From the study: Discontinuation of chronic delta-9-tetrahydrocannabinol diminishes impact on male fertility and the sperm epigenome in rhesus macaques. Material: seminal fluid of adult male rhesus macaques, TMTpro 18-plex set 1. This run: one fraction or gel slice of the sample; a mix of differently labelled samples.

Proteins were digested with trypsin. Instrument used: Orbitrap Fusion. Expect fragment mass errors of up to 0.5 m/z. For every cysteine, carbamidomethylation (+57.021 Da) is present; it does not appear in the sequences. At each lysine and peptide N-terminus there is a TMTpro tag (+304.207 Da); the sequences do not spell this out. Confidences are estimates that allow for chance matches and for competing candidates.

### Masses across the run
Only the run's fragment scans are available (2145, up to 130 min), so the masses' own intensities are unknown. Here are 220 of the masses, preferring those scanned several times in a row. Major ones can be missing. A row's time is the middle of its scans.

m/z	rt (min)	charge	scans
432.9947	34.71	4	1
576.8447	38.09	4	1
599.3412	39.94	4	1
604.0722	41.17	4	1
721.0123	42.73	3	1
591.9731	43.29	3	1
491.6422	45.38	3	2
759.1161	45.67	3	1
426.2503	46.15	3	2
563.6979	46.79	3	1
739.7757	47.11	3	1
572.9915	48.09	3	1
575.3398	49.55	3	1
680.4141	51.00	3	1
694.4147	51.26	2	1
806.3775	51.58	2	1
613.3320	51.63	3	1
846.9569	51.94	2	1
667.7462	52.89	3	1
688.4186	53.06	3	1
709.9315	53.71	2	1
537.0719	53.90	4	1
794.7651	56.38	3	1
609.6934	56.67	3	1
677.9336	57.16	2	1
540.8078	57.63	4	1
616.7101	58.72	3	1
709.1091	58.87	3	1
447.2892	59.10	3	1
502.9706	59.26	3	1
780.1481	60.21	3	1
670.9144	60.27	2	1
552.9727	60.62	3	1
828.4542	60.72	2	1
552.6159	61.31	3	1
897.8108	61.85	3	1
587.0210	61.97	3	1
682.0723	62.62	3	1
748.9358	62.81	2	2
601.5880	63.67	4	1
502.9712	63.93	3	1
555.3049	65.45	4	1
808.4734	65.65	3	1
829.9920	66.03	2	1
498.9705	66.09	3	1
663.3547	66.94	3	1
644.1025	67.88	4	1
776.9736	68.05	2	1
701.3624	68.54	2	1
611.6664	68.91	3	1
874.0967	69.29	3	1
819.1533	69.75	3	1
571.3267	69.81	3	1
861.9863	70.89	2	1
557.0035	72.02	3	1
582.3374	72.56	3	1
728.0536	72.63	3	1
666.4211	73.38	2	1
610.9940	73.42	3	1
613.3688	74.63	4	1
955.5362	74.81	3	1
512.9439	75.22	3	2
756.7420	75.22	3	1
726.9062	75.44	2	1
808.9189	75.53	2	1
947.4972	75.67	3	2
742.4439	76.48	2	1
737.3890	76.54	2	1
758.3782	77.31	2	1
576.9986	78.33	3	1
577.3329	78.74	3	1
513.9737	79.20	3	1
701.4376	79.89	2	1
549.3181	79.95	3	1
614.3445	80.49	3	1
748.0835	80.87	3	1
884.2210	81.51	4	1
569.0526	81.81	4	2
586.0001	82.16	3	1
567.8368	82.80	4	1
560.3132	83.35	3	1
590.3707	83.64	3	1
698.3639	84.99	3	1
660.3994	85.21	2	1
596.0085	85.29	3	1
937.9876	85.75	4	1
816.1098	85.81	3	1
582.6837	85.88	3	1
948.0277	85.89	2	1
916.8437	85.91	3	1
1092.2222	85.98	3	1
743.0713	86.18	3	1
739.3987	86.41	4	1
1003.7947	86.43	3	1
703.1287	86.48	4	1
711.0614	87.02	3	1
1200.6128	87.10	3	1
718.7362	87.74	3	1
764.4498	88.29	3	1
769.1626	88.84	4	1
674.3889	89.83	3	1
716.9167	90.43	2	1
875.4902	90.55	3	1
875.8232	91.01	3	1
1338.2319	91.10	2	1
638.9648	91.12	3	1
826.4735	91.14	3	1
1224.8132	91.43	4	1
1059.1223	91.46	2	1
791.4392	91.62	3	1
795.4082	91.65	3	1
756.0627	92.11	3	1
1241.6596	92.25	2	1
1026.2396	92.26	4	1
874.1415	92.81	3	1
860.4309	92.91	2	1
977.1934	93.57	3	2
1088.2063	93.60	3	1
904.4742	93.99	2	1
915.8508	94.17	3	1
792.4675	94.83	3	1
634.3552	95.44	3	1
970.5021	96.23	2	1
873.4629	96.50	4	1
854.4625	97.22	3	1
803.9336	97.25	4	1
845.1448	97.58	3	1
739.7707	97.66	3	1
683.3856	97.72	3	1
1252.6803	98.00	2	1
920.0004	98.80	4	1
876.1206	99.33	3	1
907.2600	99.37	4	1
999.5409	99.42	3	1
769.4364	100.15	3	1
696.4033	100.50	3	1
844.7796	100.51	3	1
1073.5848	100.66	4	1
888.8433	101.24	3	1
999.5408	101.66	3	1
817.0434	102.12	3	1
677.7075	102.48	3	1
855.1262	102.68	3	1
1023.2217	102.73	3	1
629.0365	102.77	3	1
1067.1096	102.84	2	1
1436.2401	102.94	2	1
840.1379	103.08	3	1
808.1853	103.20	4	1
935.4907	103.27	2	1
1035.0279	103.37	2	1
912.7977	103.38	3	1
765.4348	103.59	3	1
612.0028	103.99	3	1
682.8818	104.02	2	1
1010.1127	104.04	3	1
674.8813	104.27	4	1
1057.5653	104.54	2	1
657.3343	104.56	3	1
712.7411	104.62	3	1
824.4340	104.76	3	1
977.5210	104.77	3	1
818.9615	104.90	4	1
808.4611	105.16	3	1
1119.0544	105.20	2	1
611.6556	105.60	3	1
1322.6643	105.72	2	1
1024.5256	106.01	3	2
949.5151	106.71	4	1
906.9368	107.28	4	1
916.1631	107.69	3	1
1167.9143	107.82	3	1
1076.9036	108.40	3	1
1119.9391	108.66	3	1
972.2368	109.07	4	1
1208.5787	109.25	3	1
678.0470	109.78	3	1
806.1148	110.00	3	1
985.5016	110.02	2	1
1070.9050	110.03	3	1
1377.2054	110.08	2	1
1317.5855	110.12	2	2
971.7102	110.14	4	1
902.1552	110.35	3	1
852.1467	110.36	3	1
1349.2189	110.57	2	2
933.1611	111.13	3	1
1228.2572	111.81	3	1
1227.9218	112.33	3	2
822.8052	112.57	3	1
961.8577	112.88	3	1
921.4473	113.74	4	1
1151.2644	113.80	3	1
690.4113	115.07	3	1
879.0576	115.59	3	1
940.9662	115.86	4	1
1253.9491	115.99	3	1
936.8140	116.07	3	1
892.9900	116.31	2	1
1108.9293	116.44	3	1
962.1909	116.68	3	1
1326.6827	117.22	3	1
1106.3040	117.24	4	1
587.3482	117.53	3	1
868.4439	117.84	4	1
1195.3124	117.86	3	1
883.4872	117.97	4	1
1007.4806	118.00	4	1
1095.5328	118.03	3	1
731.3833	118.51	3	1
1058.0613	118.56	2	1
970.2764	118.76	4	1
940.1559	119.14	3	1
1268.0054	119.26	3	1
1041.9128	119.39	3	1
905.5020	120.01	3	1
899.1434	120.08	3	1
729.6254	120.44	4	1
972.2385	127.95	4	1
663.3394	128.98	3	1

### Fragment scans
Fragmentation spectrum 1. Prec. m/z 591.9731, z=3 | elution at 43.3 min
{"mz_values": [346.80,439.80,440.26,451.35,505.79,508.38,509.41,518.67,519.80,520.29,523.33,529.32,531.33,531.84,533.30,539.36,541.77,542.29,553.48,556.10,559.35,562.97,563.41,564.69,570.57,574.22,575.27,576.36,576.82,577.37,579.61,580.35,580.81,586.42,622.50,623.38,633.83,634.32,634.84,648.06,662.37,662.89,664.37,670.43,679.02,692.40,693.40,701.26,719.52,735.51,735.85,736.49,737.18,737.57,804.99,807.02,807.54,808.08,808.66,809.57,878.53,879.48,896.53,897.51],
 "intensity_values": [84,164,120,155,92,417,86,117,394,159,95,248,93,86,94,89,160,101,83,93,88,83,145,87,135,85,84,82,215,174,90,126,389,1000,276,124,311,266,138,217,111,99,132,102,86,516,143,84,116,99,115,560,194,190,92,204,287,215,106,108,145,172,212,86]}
Ranked matches:
1) SHYWCNNGK	0.99
Protein: Lysozyme C (LYZ, P30201)
Identified fragments: 439.80 = b4++ | 451.35 = y1 | 508.38 = y2 | 509.41 = y2 isotope | 519.80 = b5++ | 529.32 = b2 | 541.77 = y6++ | 576.82 = b6++ | 622.50 = y3 | 633.83 = b7++ | 662.37 = b8++ | 664.37 = a3 | 692.40 = b3 | 693.40 = b3 isotope | 736.49 = y4 | 878.53 = b4 | 896.53 = y5 | 897.51 = y5 isotope

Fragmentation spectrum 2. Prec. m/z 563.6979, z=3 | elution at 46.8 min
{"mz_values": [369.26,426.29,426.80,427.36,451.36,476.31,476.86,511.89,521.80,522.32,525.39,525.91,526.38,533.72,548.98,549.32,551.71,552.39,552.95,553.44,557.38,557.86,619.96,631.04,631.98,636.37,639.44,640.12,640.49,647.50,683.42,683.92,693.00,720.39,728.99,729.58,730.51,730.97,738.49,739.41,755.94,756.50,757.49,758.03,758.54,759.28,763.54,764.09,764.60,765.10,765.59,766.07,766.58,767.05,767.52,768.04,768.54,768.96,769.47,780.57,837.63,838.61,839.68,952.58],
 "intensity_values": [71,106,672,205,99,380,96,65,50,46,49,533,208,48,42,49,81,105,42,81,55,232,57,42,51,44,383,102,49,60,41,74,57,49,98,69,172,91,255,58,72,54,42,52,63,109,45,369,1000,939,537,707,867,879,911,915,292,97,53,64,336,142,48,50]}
Ranked matches:
1) KDVVSTK	0.99
Protein: C-type lectin domain family 3 member B (CLEC3B, F6T0W5)
Identified fragments: 426.80 = b2++ | 451.36 = y1 | 476.31 = b3++ | 476.86 = y6++ | 525.91 = b4++ | 552.39 = y2 | 557.86 = precursor-H2O+++ | 619.96 = b6++ | 639.44 = y3 | 738.49 = y4 | 739.41 = y4 isotope | 837.63 = y5 | 838.61 = y5 isotope | 952.58 = y6

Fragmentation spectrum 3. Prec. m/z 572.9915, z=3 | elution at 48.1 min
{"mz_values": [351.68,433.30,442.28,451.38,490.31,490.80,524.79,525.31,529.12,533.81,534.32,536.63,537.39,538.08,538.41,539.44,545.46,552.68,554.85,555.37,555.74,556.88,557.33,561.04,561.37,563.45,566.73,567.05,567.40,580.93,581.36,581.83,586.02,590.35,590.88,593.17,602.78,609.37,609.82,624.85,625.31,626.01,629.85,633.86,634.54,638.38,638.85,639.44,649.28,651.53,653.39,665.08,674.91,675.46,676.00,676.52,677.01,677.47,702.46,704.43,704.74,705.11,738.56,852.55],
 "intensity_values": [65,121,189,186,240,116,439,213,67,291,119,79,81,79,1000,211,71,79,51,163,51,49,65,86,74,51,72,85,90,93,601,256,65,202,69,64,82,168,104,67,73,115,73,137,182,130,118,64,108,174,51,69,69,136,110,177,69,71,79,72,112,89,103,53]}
Ranked matches:
1) HPYYNSISK	0.99
Protein: Phosphoglycerate mutase (PGAM2, G7MLE5)
Identified fragments: 433.30 = b4++ or y1-H2O | 442.28 = b1 | 451.38 = y1 | 490.31 = b5++ | 524.79 = b6-H2O++ | 533.81 = b6++ | 538.41 = y2 | 567.05 = precursor-H2O+++ | 633.86 = b8++ | 638.38 = y8++ | 651.53 = y3 | 702.46 = b3 | 738.56 = y4 | 852.55 = y5

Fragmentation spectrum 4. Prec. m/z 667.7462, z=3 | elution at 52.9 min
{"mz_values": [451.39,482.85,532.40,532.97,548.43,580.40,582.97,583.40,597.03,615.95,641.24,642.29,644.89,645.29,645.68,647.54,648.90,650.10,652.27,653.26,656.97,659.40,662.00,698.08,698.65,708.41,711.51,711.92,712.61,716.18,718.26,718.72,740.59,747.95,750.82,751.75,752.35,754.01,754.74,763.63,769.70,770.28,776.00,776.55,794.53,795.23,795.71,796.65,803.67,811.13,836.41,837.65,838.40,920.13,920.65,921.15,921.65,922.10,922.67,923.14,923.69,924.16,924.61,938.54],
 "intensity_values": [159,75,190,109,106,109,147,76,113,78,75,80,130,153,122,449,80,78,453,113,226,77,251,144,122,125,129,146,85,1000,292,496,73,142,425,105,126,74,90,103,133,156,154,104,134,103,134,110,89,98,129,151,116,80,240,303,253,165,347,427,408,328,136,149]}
Ranked matches:
1) KLNVTEQEK	0.99
Protein: phosphopyruvate hydratase (ENO1, A0A5F8A477)
Identified fragments: 451.39 = y1 | 482.85 = b3++ | 532.40 = b4++ | 580.40 = y2 | 582.97 = b5++ | 647.54 = b6++ | 662.00 = precursor-H2O+++ | 708.41 = y3 | 711.51 = b7++ | 776.00 = b8++ | 837.65 = y4 | 938.54 = y5

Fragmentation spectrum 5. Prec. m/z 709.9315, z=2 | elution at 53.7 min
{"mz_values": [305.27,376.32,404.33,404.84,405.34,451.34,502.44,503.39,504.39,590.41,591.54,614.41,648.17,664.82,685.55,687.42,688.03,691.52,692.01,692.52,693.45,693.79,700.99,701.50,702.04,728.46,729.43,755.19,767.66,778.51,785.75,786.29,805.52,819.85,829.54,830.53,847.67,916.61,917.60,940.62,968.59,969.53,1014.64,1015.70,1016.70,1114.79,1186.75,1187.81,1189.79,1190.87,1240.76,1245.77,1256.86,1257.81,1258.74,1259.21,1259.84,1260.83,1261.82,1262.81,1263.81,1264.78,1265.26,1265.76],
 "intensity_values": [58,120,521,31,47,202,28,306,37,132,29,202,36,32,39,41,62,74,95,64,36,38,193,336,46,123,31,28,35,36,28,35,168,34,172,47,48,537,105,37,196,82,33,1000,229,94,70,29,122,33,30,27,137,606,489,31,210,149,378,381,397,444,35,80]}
Ranked matches:
1) VVSTNYK	0.99
Protein: Lipocalin 2 (LCN2, H9H4D4)
Identified fragments: 376.32 = a1 | 404.33 = b1 | 451.34 = y1 | 503.39 = b2 | 504.39 = b2 isotope | 590.41 = b3 | 591.54 = b3 isotope | 614.41 = y2 | 691.52 = b4 | 700.99 = precursor-H2O++ | 728.46 = y3 | 729.43 = y3 isotope | 805.52 = b5 | 829.54 = y4 | 830.53 = y4 isotope | 916.61 = y5 | 917.60 = y5 isotope | 940.62 = a6 | 968.59 = b6 | 969.53 = b6 isotope | 1015.70 = y6 | 1016.70 = y6 isotope

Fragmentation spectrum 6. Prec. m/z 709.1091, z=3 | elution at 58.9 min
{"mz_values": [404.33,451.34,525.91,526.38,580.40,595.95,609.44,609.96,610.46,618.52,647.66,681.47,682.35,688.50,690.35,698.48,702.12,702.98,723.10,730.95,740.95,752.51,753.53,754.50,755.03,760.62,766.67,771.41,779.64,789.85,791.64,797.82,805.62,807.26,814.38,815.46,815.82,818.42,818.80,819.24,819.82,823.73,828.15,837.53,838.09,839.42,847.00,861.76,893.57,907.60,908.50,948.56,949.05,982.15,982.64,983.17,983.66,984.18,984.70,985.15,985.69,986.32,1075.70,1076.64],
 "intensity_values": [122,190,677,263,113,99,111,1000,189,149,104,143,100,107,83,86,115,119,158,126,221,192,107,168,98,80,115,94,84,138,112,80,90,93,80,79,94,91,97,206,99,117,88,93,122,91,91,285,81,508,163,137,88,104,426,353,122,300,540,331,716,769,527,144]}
Ranked matches:
1) VTIKPAPETEK	0.99
Protein: Complement C3 (C3, H9EXI6)
Identified fragments: 404.33 = b1 | 451.34 = y1 | 525.91 = b4++ | 580.40 = y2 | 609.96 = b6++ | 618.52 = b3 | 681.47 = y3 | 723.10 = b8++ | 754.50 = y8++ | 838.09 = b10++ | 861.76 = y10++ | 907.60 = y5 | 908.50 = y5 isotope | 1075.70 = y7 | 1076.64 = y7 isotope

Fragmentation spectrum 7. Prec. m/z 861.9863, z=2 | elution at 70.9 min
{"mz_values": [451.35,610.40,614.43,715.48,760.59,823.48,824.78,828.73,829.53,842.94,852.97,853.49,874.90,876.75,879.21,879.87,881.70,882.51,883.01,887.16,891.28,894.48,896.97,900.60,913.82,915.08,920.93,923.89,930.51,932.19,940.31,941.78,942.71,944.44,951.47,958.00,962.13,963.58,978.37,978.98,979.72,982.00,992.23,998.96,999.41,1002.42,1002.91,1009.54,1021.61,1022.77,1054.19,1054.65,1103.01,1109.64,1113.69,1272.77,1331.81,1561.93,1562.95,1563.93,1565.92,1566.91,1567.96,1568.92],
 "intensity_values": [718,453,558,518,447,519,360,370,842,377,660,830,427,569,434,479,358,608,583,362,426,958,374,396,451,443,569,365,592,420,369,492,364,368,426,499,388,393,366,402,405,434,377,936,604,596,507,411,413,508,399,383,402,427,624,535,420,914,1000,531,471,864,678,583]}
Ranked matches:
1) SFAGNLNTYK	0.99
Protein: ATP-dependent 6-phosphofructokinase (PFKP, H9FVT1)
Identified fragments: 451.35 = y1 | 610.40 = b3 | 614.43 = y2 | 715.48 = y3 | 829.53 = y4 | 852.97 = precursor-H2O++ | 894.48 = b6 | 1109.64 = b8 | 1113.69 = y7 | 1272.77 = b9 | 1331.81 = y9

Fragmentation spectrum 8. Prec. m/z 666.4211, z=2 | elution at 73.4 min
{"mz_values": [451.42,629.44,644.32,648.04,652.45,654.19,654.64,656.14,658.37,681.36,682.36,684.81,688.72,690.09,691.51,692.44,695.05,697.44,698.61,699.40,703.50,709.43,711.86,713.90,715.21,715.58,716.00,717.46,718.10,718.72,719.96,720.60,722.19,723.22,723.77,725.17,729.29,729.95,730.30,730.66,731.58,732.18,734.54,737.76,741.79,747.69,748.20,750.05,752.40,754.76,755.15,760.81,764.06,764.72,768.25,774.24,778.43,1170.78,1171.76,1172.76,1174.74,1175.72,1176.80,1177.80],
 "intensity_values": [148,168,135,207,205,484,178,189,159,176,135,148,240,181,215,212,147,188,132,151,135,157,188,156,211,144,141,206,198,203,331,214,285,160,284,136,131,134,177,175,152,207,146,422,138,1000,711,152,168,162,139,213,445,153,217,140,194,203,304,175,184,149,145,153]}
Ranked matches:
1) GAALITAVGVR	0.60
Protein: hexokinase (EGK_19775, G7N2A3), if the peptide is right
Identified fragments: 715.58 = y7 | 730.66 = b5

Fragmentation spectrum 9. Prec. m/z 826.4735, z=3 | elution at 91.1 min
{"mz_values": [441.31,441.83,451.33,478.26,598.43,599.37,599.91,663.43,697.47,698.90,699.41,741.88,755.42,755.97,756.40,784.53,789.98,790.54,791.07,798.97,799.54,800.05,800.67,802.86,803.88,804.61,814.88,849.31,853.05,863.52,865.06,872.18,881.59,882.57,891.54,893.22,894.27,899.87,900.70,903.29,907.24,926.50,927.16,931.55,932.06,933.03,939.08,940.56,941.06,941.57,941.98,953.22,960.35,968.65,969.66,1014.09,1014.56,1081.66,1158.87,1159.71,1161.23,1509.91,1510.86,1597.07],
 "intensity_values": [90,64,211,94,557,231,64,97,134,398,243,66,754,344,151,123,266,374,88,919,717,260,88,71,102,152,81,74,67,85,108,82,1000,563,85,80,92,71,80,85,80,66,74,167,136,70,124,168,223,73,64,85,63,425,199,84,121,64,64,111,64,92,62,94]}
Ranked matches:
1) HRLEDIEQALSPSVFK	0.99
Protein: Plasma protease C1 inhibitor (SERPING1, F7F4G6)
Identified fragments: 441.31 = y5++ | 451.33 = y1 | 478.26 = b5++ | 598.43 = y2 or b2 | 663.43 = b8++ | 697.47 = y3 | 698.90 = b9++ | 755.42 = b10++ | 784.53 = y4 | 789.98 = b11-H2O++ | 798.97 = b11++ | 863.52 = y5-H2O | 881.59 = y5 | 882.57 = y5 isotope | 931.55 = b14-H2O++ or y14-H2O++ | 940.56 = b14++ or y14++ | 968.65 = y6 | 969.66 = y6 isotope | 1014.09 = b15++ | 1081.66 = y7 | 1509.91 = b10 | 1510.86 = b10 isotope

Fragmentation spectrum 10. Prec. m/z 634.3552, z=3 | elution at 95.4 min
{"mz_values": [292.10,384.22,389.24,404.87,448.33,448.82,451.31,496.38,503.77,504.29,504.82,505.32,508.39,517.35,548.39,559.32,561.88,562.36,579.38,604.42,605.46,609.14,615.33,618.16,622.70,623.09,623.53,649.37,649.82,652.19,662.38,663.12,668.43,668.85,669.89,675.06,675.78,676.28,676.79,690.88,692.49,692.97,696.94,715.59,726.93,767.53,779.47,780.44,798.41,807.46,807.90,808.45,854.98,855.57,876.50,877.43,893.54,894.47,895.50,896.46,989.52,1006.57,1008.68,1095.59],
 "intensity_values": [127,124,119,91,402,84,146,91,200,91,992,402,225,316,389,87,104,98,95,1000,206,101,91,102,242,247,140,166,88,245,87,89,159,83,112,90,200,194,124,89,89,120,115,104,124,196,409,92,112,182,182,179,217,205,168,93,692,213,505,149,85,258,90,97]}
Ranked matches:
1) SLVYQLNFDQTLR	0.99
Protein: Alpha-1,6-mannosyl-glycoprotein 2-beta-N-acetylglucosaminyltransferase (MGAT2, G7MXP7)
Identified fragments: 389.24 = y3 | 448.33 = b5++ | 503.77 = y8++ | 504.82 = b6++ | 505.32 = b2 | 517.35 = y4 | 561.88 = b7++ | 604.42 = b3 | 605.46 = b3 isotope | 615.33 = y5-NH3 | 649.37 = y10++ | 692.97 = b9++ | 767.53 = b4 | 779.47 = y6 | 780.44 = y6 isotope | 807.46 = b11++ | 876.50 = y7-NH3 | 877.43 = y7-NH3 isotope | 893.54 = y7 | 894.47 = y7 isotope | 895.50 = b5 | 896.46 = b5 isotope | 1006.57 = y8 | 1008.68 = b6

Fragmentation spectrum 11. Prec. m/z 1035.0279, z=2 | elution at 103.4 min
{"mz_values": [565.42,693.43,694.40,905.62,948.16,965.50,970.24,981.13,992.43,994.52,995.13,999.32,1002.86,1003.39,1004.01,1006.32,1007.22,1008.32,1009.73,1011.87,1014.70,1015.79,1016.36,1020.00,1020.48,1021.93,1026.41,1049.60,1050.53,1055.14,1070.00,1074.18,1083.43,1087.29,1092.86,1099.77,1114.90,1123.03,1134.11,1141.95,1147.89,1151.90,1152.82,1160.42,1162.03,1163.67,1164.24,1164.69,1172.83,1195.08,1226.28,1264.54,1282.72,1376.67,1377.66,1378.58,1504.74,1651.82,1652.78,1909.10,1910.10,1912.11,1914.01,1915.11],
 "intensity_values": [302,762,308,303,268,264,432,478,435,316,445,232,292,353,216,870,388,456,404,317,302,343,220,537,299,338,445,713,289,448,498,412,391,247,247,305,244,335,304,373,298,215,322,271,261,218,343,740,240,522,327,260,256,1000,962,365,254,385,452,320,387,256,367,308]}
Ranked matches:
1) LFQPDDTCIISGWGR	0.80
Protein: Group XIIA secretory phospholipase A2 (CFI, F7HTT9), if the peptide is right
Identified fragments: 565.42 = b2 | 693.43 = b3 | 694.40 = b3 isotope | 905.62 = b5 | 1020.48 = b6 | 1026.41 = precursor-H2O++ | 1049.60 = y9 | 1050.53 = y9 isotope | 1164.69 = y10 | 1264.54 = b8-NH3 | 1376.67 = y12 | 1377.66 = y12 isotope | 1504.74 = y13 | 1651.82 = y14 | 1652.78 = y14 isotope

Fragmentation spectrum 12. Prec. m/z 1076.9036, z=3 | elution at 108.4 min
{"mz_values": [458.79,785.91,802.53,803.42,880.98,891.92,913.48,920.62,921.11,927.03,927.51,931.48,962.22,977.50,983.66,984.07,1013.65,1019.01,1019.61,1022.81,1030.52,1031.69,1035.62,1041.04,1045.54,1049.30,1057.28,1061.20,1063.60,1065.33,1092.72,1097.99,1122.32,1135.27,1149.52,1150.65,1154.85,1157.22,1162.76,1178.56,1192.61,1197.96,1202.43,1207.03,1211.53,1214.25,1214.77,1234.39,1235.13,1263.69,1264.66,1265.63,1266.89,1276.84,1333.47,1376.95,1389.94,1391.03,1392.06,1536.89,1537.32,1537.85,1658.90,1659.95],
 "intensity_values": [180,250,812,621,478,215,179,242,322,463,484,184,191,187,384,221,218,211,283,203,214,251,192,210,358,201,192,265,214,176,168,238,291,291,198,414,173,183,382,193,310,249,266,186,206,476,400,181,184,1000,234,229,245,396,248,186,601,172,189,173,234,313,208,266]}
Ranked matches:
1) AAGGIELFVGGIGPDGHIAFNEPGSSLVSR	0.99
Protein: a variant or close relative of Glucosamine-6-phosphate deaminase 2 (GNPDA2, A0A5F7ZY30)
Identified fragments: 785.91 = y15++ | 802.53 = y8 | 891.92 = y17++ | 913.48 = y9-H2O | 920.62 = y18++ | 927.03 = b17++ | 931.48 = y9 | 983.66 = b18++ | 1019.01 = b19++ | 1035.62 = a8 | 1045.54 = y10 | 1063.60 = b8 | 1092.72 = b20++ | 1157.22 = y23++ | 1162.76 = b9 | 1192.61 = y11 | 1263.69 = y12 | 1264.66 = y12 isotope | 1276.84 = b11 | 1389.94 = b12 | 1391.03 = b12 isotope | 1392.06 = y28++ | 1658.90 = b15 | 1659.95 = b15 isotope

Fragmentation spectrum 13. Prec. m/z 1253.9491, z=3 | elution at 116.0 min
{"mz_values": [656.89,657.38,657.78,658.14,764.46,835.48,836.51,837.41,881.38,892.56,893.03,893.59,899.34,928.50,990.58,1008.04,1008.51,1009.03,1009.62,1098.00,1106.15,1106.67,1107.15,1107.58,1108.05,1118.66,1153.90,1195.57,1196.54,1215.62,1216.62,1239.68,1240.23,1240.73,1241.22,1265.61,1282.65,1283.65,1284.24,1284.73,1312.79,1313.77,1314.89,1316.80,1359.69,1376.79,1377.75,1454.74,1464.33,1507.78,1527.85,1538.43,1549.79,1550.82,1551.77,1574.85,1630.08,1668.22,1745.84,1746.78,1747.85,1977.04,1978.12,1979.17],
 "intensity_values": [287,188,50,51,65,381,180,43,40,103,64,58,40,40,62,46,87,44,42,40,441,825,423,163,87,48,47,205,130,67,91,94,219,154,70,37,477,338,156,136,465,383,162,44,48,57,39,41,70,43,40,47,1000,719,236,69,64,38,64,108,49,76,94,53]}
Ranked matches:
1) CTEEGQWSPGIPVCAPITCPPPSVPMFATLR	0.90
Protein: Beta-2-glycoprotein 1 (APOH, F6UM69)
Identified fragments: 656.89 = y12++ | 835.48 = y7 | 836.51 = y7 isotope | 881.38 = b5 | 892.56 = y16++ | 1008.04 = y18++ | 1106.15 = y20++ | 1118.66 = y10 | 1195.57 = b7 | 1196.54 = b7 isotope | 1239.68 = y23++ | 1265.61 = b8-NH3 | 1282.65 = b8 | 1283.65 = b8 isotope | 1312.79 = y12 | 1313.77 = y12 isotope | 1549.79 = b11 | 1550.82 = b11 isotope | 1745.84 = b13 | 1977.04 = b15 | 1978.12 = b15 isotope

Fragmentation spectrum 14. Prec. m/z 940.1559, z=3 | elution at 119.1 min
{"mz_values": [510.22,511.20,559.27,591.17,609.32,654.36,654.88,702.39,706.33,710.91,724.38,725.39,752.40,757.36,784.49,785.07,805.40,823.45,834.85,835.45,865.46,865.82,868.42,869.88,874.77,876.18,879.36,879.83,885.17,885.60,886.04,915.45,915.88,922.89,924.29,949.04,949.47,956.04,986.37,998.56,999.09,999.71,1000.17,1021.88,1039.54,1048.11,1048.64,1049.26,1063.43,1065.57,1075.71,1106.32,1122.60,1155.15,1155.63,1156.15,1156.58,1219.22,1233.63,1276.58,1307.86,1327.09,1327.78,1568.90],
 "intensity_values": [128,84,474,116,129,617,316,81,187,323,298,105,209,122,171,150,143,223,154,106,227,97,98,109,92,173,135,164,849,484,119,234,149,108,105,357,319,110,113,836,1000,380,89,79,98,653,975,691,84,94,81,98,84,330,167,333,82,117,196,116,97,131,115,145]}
Ranked matches:
1) DGFQLSLGNALFTDLVVDVQDTF	0.90
Protein: Serpin family A member 5 (SERPINA5, A0A5F8AF89)
Identified fragments: 510.22 = y4 | 609.32 = y5 | 706.33 = y6-H2O | 710.91 = b11++ | 724.38 = y6 | 725.39 = y6 isotope | 752.40 = b4 | 784.49 = b12++ | 805.40 = y7-H2O | 823.45 = y7 | 834.85 = b13++ | 865.46 = b5 | 949.04 = b15++ | 998.56 = b16++ | 1048.11 = b17++ | 1065.57 = b7 | 1122.60 = b8 | 1155.15 = b19++ | 1219.22 = b20++ | 1276.58 = b21++ | 1307.86 = b10 | 1327.09 = b22++

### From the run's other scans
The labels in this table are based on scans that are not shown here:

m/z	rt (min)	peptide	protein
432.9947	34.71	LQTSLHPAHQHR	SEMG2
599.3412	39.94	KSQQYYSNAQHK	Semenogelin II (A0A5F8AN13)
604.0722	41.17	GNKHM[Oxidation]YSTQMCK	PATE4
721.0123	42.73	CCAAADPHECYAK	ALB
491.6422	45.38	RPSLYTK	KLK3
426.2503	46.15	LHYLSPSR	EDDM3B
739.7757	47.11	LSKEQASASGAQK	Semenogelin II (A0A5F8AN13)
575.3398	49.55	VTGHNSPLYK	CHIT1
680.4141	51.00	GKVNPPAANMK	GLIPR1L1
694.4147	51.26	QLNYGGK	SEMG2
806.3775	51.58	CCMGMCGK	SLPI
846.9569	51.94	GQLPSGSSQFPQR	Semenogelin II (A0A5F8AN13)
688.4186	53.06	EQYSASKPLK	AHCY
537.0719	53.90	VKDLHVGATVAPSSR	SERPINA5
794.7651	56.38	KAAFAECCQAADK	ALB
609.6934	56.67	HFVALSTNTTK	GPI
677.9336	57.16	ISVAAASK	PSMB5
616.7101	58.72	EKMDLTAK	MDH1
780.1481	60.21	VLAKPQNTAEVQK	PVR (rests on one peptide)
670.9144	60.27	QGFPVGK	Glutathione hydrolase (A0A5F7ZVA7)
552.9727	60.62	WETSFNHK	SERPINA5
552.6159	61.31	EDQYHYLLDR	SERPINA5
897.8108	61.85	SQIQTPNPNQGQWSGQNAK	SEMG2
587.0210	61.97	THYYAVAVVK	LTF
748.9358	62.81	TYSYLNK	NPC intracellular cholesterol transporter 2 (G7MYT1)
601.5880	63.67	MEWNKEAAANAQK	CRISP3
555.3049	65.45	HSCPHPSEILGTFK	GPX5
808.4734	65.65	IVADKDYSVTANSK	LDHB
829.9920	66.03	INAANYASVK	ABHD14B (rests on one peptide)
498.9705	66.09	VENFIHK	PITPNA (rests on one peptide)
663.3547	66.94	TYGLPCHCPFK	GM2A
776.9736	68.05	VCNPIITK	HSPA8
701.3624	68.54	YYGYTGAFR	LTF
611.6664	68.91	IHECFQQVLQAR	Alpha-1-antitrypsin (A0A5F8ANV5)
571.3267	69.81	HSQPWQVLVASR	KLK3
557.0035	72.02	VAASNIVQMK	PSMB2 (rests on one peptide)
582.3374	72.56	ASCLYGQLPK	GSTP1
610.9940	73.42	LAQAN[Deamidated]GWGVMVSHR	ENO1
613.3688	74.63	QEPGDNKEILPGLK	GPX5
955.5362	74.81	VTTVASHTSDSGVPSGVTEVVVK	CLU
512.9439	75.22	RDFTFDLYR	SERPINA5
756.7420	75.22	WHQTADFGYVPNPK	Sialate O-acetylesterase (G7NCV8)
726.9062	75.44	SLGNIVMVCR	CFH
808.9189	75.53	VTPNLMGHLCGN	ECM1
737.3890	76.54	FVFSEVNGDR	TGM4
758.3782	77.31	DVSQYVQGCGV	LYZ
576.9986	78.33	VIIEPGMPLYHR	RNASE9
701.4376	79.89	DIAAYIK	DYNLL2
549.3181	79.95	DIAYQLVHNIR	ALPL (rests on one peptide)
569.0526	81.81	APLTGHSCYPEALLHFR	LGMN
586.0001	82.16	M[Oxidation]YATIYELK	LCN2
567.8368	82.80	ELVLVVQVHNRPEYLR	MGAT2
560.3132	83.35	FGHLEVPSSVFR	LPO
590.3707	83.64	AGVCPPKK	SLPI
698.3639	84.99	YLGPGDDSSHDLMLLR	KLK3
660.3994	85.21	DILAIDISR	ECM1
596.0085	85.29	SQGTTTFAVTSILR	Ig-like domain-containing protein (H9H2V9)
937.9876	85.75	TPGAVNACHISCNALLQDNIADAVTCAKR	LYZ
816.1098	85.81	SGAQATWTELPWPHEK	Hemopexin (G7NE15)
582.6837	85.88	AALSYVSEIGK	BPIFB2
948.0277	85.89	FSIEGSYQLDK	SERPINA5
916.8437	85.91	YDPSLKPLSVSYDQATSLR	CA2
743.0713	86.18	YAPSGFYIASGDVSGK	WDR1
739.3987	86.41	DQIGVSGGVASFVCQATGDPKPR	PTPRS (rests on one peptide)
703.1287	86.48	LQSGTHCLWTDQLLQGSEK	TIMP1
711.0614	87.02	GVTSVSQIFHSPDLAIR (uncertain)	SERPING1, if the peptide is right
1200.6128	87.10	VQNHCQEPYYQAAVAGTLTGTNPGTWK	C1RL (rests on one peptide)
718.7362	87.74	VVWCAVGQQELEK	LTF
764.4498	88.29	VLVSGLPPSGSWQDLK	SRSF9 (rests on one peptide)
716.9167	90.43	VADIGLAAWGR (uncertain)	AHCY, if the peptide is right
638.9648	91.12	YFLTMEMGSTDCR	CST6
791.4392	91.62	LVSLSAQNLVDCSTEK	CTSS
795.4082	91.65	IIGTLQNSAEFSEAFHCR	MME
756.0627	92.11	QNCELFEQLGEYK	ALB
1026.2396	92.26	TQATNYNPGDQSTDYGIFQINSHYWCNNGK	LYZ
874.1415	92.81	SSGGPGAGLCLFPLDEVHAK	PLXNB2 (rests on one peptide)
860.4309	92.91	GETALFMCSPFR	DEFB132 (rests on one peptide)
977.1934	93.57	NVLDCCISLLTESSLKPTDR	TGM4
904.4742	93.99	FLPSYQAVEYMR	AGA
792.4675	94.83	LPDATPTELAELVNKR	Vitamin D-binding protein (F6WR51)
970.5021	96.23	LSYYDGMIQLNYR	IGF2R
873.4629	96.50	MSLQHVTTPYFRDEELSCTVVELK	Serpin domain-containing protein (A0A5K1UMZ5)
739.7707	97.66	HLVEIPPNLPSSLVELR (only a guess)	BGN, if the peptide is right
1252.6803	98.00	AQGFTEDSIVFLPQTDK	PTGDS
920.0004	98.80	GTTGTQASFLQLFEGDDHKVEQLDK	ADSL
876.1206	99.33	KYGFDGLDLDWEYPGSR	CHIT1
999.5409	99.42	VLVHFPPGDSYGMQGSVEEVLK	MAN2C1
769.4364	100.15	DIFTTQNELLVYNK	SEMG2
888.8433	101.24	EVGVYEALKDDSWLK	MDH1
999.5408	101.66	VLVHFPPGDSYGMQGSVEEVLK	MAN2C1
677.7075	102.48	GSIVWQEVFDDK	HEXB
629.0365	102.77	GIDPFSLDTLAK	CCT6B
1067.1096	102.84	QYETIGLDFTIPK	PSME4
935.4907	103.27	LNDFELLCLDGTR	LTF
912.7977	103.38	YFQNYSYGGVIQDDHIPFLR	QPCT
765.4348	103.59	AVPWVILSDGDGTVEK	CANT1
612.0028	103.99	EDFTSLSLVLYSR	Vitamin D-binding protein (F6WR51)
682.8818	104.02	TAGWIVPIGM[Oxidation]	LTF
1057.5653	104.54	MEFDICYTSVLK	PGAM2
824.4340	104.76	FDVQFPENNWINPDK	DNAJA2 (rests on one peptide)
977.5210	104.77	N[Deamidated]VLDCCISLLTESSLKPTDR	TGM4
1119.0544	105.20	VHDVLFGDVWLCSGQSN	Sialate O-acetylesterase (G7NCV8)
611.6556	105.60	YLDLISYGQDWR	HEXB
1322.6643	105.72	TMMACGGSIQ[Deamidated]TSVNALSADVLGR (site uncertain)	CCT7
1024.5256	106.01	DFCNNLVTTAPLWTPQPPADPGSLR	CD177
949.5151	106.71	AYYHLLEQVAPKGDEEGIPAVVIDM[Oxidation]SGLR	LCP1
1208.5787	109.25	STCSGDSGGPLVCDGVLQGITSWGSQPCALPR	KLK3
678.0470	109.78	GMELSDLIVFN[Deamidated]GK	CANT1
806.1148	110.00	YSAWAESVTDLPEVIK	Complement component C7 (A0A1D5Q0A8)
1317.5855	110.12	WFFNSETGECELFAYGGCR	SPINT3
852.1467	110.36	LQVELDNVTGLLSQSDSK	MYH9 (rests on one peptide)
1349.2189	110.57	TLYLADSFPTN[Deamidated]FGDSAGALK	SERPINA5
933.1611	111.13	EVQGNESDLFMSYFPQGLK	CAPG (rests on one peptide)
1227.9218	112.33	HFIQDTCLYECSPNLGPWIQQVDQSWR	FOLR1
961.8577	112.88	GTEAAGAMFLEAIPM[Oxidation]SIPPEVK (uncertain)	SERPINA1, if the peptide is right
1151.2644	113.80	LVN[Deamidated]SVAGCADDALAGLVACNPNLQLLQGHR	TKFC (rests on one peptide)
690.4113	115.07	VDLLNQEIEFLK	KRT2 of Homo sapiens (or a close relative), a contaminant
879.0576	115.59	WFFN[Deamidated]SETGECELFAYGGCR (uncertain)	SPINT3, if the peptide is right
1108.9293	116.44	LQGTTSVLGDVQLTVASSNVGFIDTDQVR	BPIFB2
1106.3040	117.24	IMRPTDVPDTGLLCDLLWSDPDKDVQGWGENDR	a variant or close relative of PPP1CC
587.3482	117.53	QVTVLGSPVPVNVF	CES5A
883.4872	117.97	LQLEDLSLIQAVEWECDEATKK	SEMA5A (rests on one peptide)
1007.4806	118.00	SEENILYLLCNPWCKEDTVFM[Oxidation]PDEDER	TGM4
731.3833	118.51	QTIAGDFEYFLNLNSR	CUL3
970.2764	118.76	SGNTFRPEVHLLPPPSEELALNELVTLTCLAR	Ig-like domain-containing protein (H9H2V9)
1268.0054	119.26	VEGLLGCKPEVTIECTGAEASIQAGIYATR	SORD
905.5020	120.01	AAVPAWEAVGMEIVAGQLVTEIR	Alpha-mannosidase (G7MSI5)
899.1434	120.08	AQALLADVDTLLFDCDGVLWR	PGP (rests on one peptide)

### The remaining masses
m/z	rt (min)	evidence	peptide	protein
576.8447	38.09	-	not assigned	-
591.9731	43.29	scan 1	SHYWCNNGK	LYZ
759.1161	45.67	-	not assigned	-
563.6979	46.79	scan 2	KDVVSTK	CLEC3B
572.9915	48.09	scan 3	HPYYNSISK	PGAM2
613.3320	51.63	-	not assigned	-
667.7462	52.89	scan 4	KLNVTEQEK	ENO1
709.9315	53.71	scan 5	VVSTNYK	LCN2
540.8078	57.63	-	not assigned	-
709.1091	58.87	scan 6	VTIKPAPETEK	Complement C3 (H9EXI6)
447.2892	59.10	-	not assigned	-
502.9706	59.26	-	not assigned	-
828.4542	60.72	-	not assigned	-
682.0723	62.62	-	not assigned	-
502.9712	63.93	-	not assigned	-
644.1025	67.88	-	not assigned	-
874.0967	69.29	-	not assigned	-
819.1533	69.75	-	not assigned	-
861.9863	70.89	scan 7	SFAGNLNTYK	PFKP
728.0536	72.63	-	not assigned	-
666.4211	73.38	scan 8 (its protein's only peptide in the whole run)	GAALITAVGVR (uncertain)	hexokinase (G7N2A3), if the peptide is right (rests on one peptide)
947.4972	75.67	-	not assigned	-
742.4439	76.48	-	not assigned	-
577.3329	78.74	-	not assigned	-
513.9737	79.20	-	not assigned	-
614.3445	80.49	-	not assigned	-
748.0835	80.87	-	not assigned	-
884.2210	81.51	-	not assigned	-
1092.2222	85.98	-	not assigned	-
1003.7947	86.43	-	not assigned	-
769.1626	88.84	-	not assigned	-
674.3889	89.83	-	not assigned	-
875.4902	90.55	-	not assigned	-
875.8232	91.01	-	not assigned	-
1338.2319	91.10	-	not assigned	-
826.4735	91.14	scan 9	HRLEDIEQALSPSVFK	SERPING1
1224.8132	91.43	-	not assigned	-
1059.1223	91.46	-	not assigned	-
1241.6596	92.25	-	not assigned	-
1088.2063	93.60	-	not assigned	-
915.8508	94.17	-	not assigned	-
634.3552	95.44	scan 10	SLVYQLNFDQTLR	MGAT2
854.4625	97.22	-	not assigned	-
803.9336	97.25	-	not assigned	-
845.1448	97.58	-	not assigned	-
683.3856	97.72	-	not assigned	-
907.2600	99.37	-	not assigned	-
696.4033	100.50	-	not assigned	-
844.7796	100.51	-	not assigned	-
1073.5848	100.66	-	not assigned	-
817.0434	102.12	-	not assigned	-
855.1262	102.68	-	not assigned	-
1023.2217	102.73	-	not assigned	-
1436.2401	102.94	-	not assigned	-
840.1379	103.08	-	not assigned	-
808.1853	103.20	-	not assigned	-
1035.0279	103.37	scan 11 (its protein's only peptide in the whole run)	LFQPDDTCIISGWGR (uncertain)	CFI, if the peptide is right (rests on one peptide)
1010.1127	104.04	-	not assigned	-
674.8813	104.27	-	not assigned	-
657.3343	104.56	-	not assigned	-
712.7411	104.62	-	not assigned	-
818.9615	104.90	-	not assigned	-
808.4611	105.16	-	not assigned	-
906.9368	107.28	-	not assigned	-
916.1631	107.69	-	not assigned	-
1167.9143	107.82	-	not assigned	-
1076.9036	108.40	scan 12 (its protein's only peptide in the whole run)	AAGGIELFVGGIGPDGHIAFNEPGSSLVSR	a variant or close relative of GNPDA2 (rests on one peptide)
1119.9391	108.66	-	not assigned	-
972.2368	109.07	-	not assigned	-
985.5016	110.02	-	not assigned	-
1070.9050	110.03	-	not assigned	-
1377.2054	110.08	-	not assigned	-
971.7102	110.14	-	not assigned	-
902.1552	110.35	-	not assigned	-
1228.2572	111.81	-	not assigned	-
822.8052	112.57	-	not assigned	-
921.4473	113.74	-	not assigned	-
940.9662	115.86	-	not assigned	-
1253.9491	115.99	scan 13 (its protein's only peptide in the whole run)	CTEEGQWSPGIPVCAPITCPPPSVPMFATLR	APOH (rests on one peptide)
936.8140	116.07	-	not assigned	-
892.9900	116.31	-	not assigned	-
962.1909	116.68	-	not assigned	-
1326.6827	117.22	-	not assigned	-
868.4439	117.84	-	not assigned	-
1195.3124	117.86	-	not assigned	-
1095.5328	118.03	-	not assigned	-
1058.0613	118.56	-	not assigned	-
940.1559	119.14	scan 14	DGFQLSLGNALFTDLVVDVQDTF	SERPINA5
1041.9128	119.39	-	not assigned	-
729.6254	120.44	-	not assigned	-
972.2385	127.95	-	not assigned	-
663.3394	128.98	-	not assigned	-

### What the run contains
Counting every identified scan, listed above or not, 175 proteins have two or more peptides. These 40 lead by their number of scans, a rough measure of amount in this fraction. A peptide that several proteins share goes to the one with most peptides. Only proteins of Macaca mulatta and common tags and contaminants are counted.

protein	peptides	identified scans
Albumin (ALB, Q28522)	45	126
Protein-glutamine gamma-glutamyltransferase 4 (TGM4, A0A5F8AHV0)	39	72
Semenogelin II (A0A5F8AN13)	40	60
Semenogelin-2 (SEMG2, Q95196)	21	31
Serpin family A member 5 (SERPINA5, A0A5F8AF89)	15	31
Prostaglandin-H2 D-isomerase (PTGDS, F7EEW0)	11	30
Lactotransferrin (LTF, F7BYZ5)	28	29
Prostate-specific antigen (KLK3, P33619)	10	24
Extracellular matrix protein 1 (ECM1, A0A5K1UPK1)	15	22
WAP four-disulfide core domain protein 5 (SLPI, A0A5F7ZQ54)	9	21
Sorbitol dehydrogenase (SORD, F6XVN0)	4	18
Lysozyme C (LYZ, P30201)	10	16
phosphopyruvate hydratase (ENO1, A0A5F8A477)	7	15
Phosphoglycerate mutase (PGAM2, G7MLE5)	9	14
acid phosphatase (ACP3, F7FVP6)	8	14
NPC intracellular cholesterol transporter 2 (EGK_18376, G7MYT1)	10	13
Serpin domain-containing protein (EGK_18506, A0A5K1UMZ5)	9	13
Phosphoglycerate kinase (PGK2, F7H0D2)	8	13
Ig-like domain-containing protein (F7HL06)	7	13
Complement C3 (C3, H9EXI6)	12	12
Serine peptidase inhibitor, Kunitz type 4 (SPINT4, F7E004)	3	12
Lipocalin 2 (LCN2, H9H4D4)	9	11
Beta-hexosaminidase (HEXB, A0A5F7ZGX4)	8	11
Alpha-1-antitrypsin (SERPINA1, F6U0C8)	5	11
Keratin, type I cytoskeletal 10 (KRT10, P13645, Homo sapiens), a common contaminant	7	10
Keratin, type I cytoskeletal 9 (KRT9, P35527, Homo sapiens), a common contaminant	4	10
BPI fold containing family B member 2 (BPIFB2, A0A5F7Z812)	4	10
Serine peptidase inhibitor, Kunitz type 3 (SPINT3, G7N4Q1)	3	10
Serotransferrin (TF, F7DHR8)	9	9
Keratin, type II cytoskeletal 1 (KRT1, P04264, Homo sapiens), a common contaminant	8	9
Heat shock protein 90 alpha family class A member 1 (HSP90AA1, A0A5F8ARZ4)	8	9
Glutathione hydrolase (LOC700936, A0A5F7ZVA7)	8	9
Alpha-1-antitrypsin (LOC701220, A0A5F8ANV5)	8	9
Cystatin-C (CST3, O19092)	6	9
Lactoperoxidase (LPO, F7BAC5)	7	8
Thrombospondin-1 (THBS1, F6WIY2)	6	8
Lymphocyte cytosolic protein 1 (LCP1, F7HQU5)	5	8
Plasma protease C1 inhibitor (SERPING1, F7F4G6)	5	8
Serpin family F member 2 (SERPINF2, F7BTD3)	7	7
Clusterin (CLU, A0A5F7ZJ02)	7	7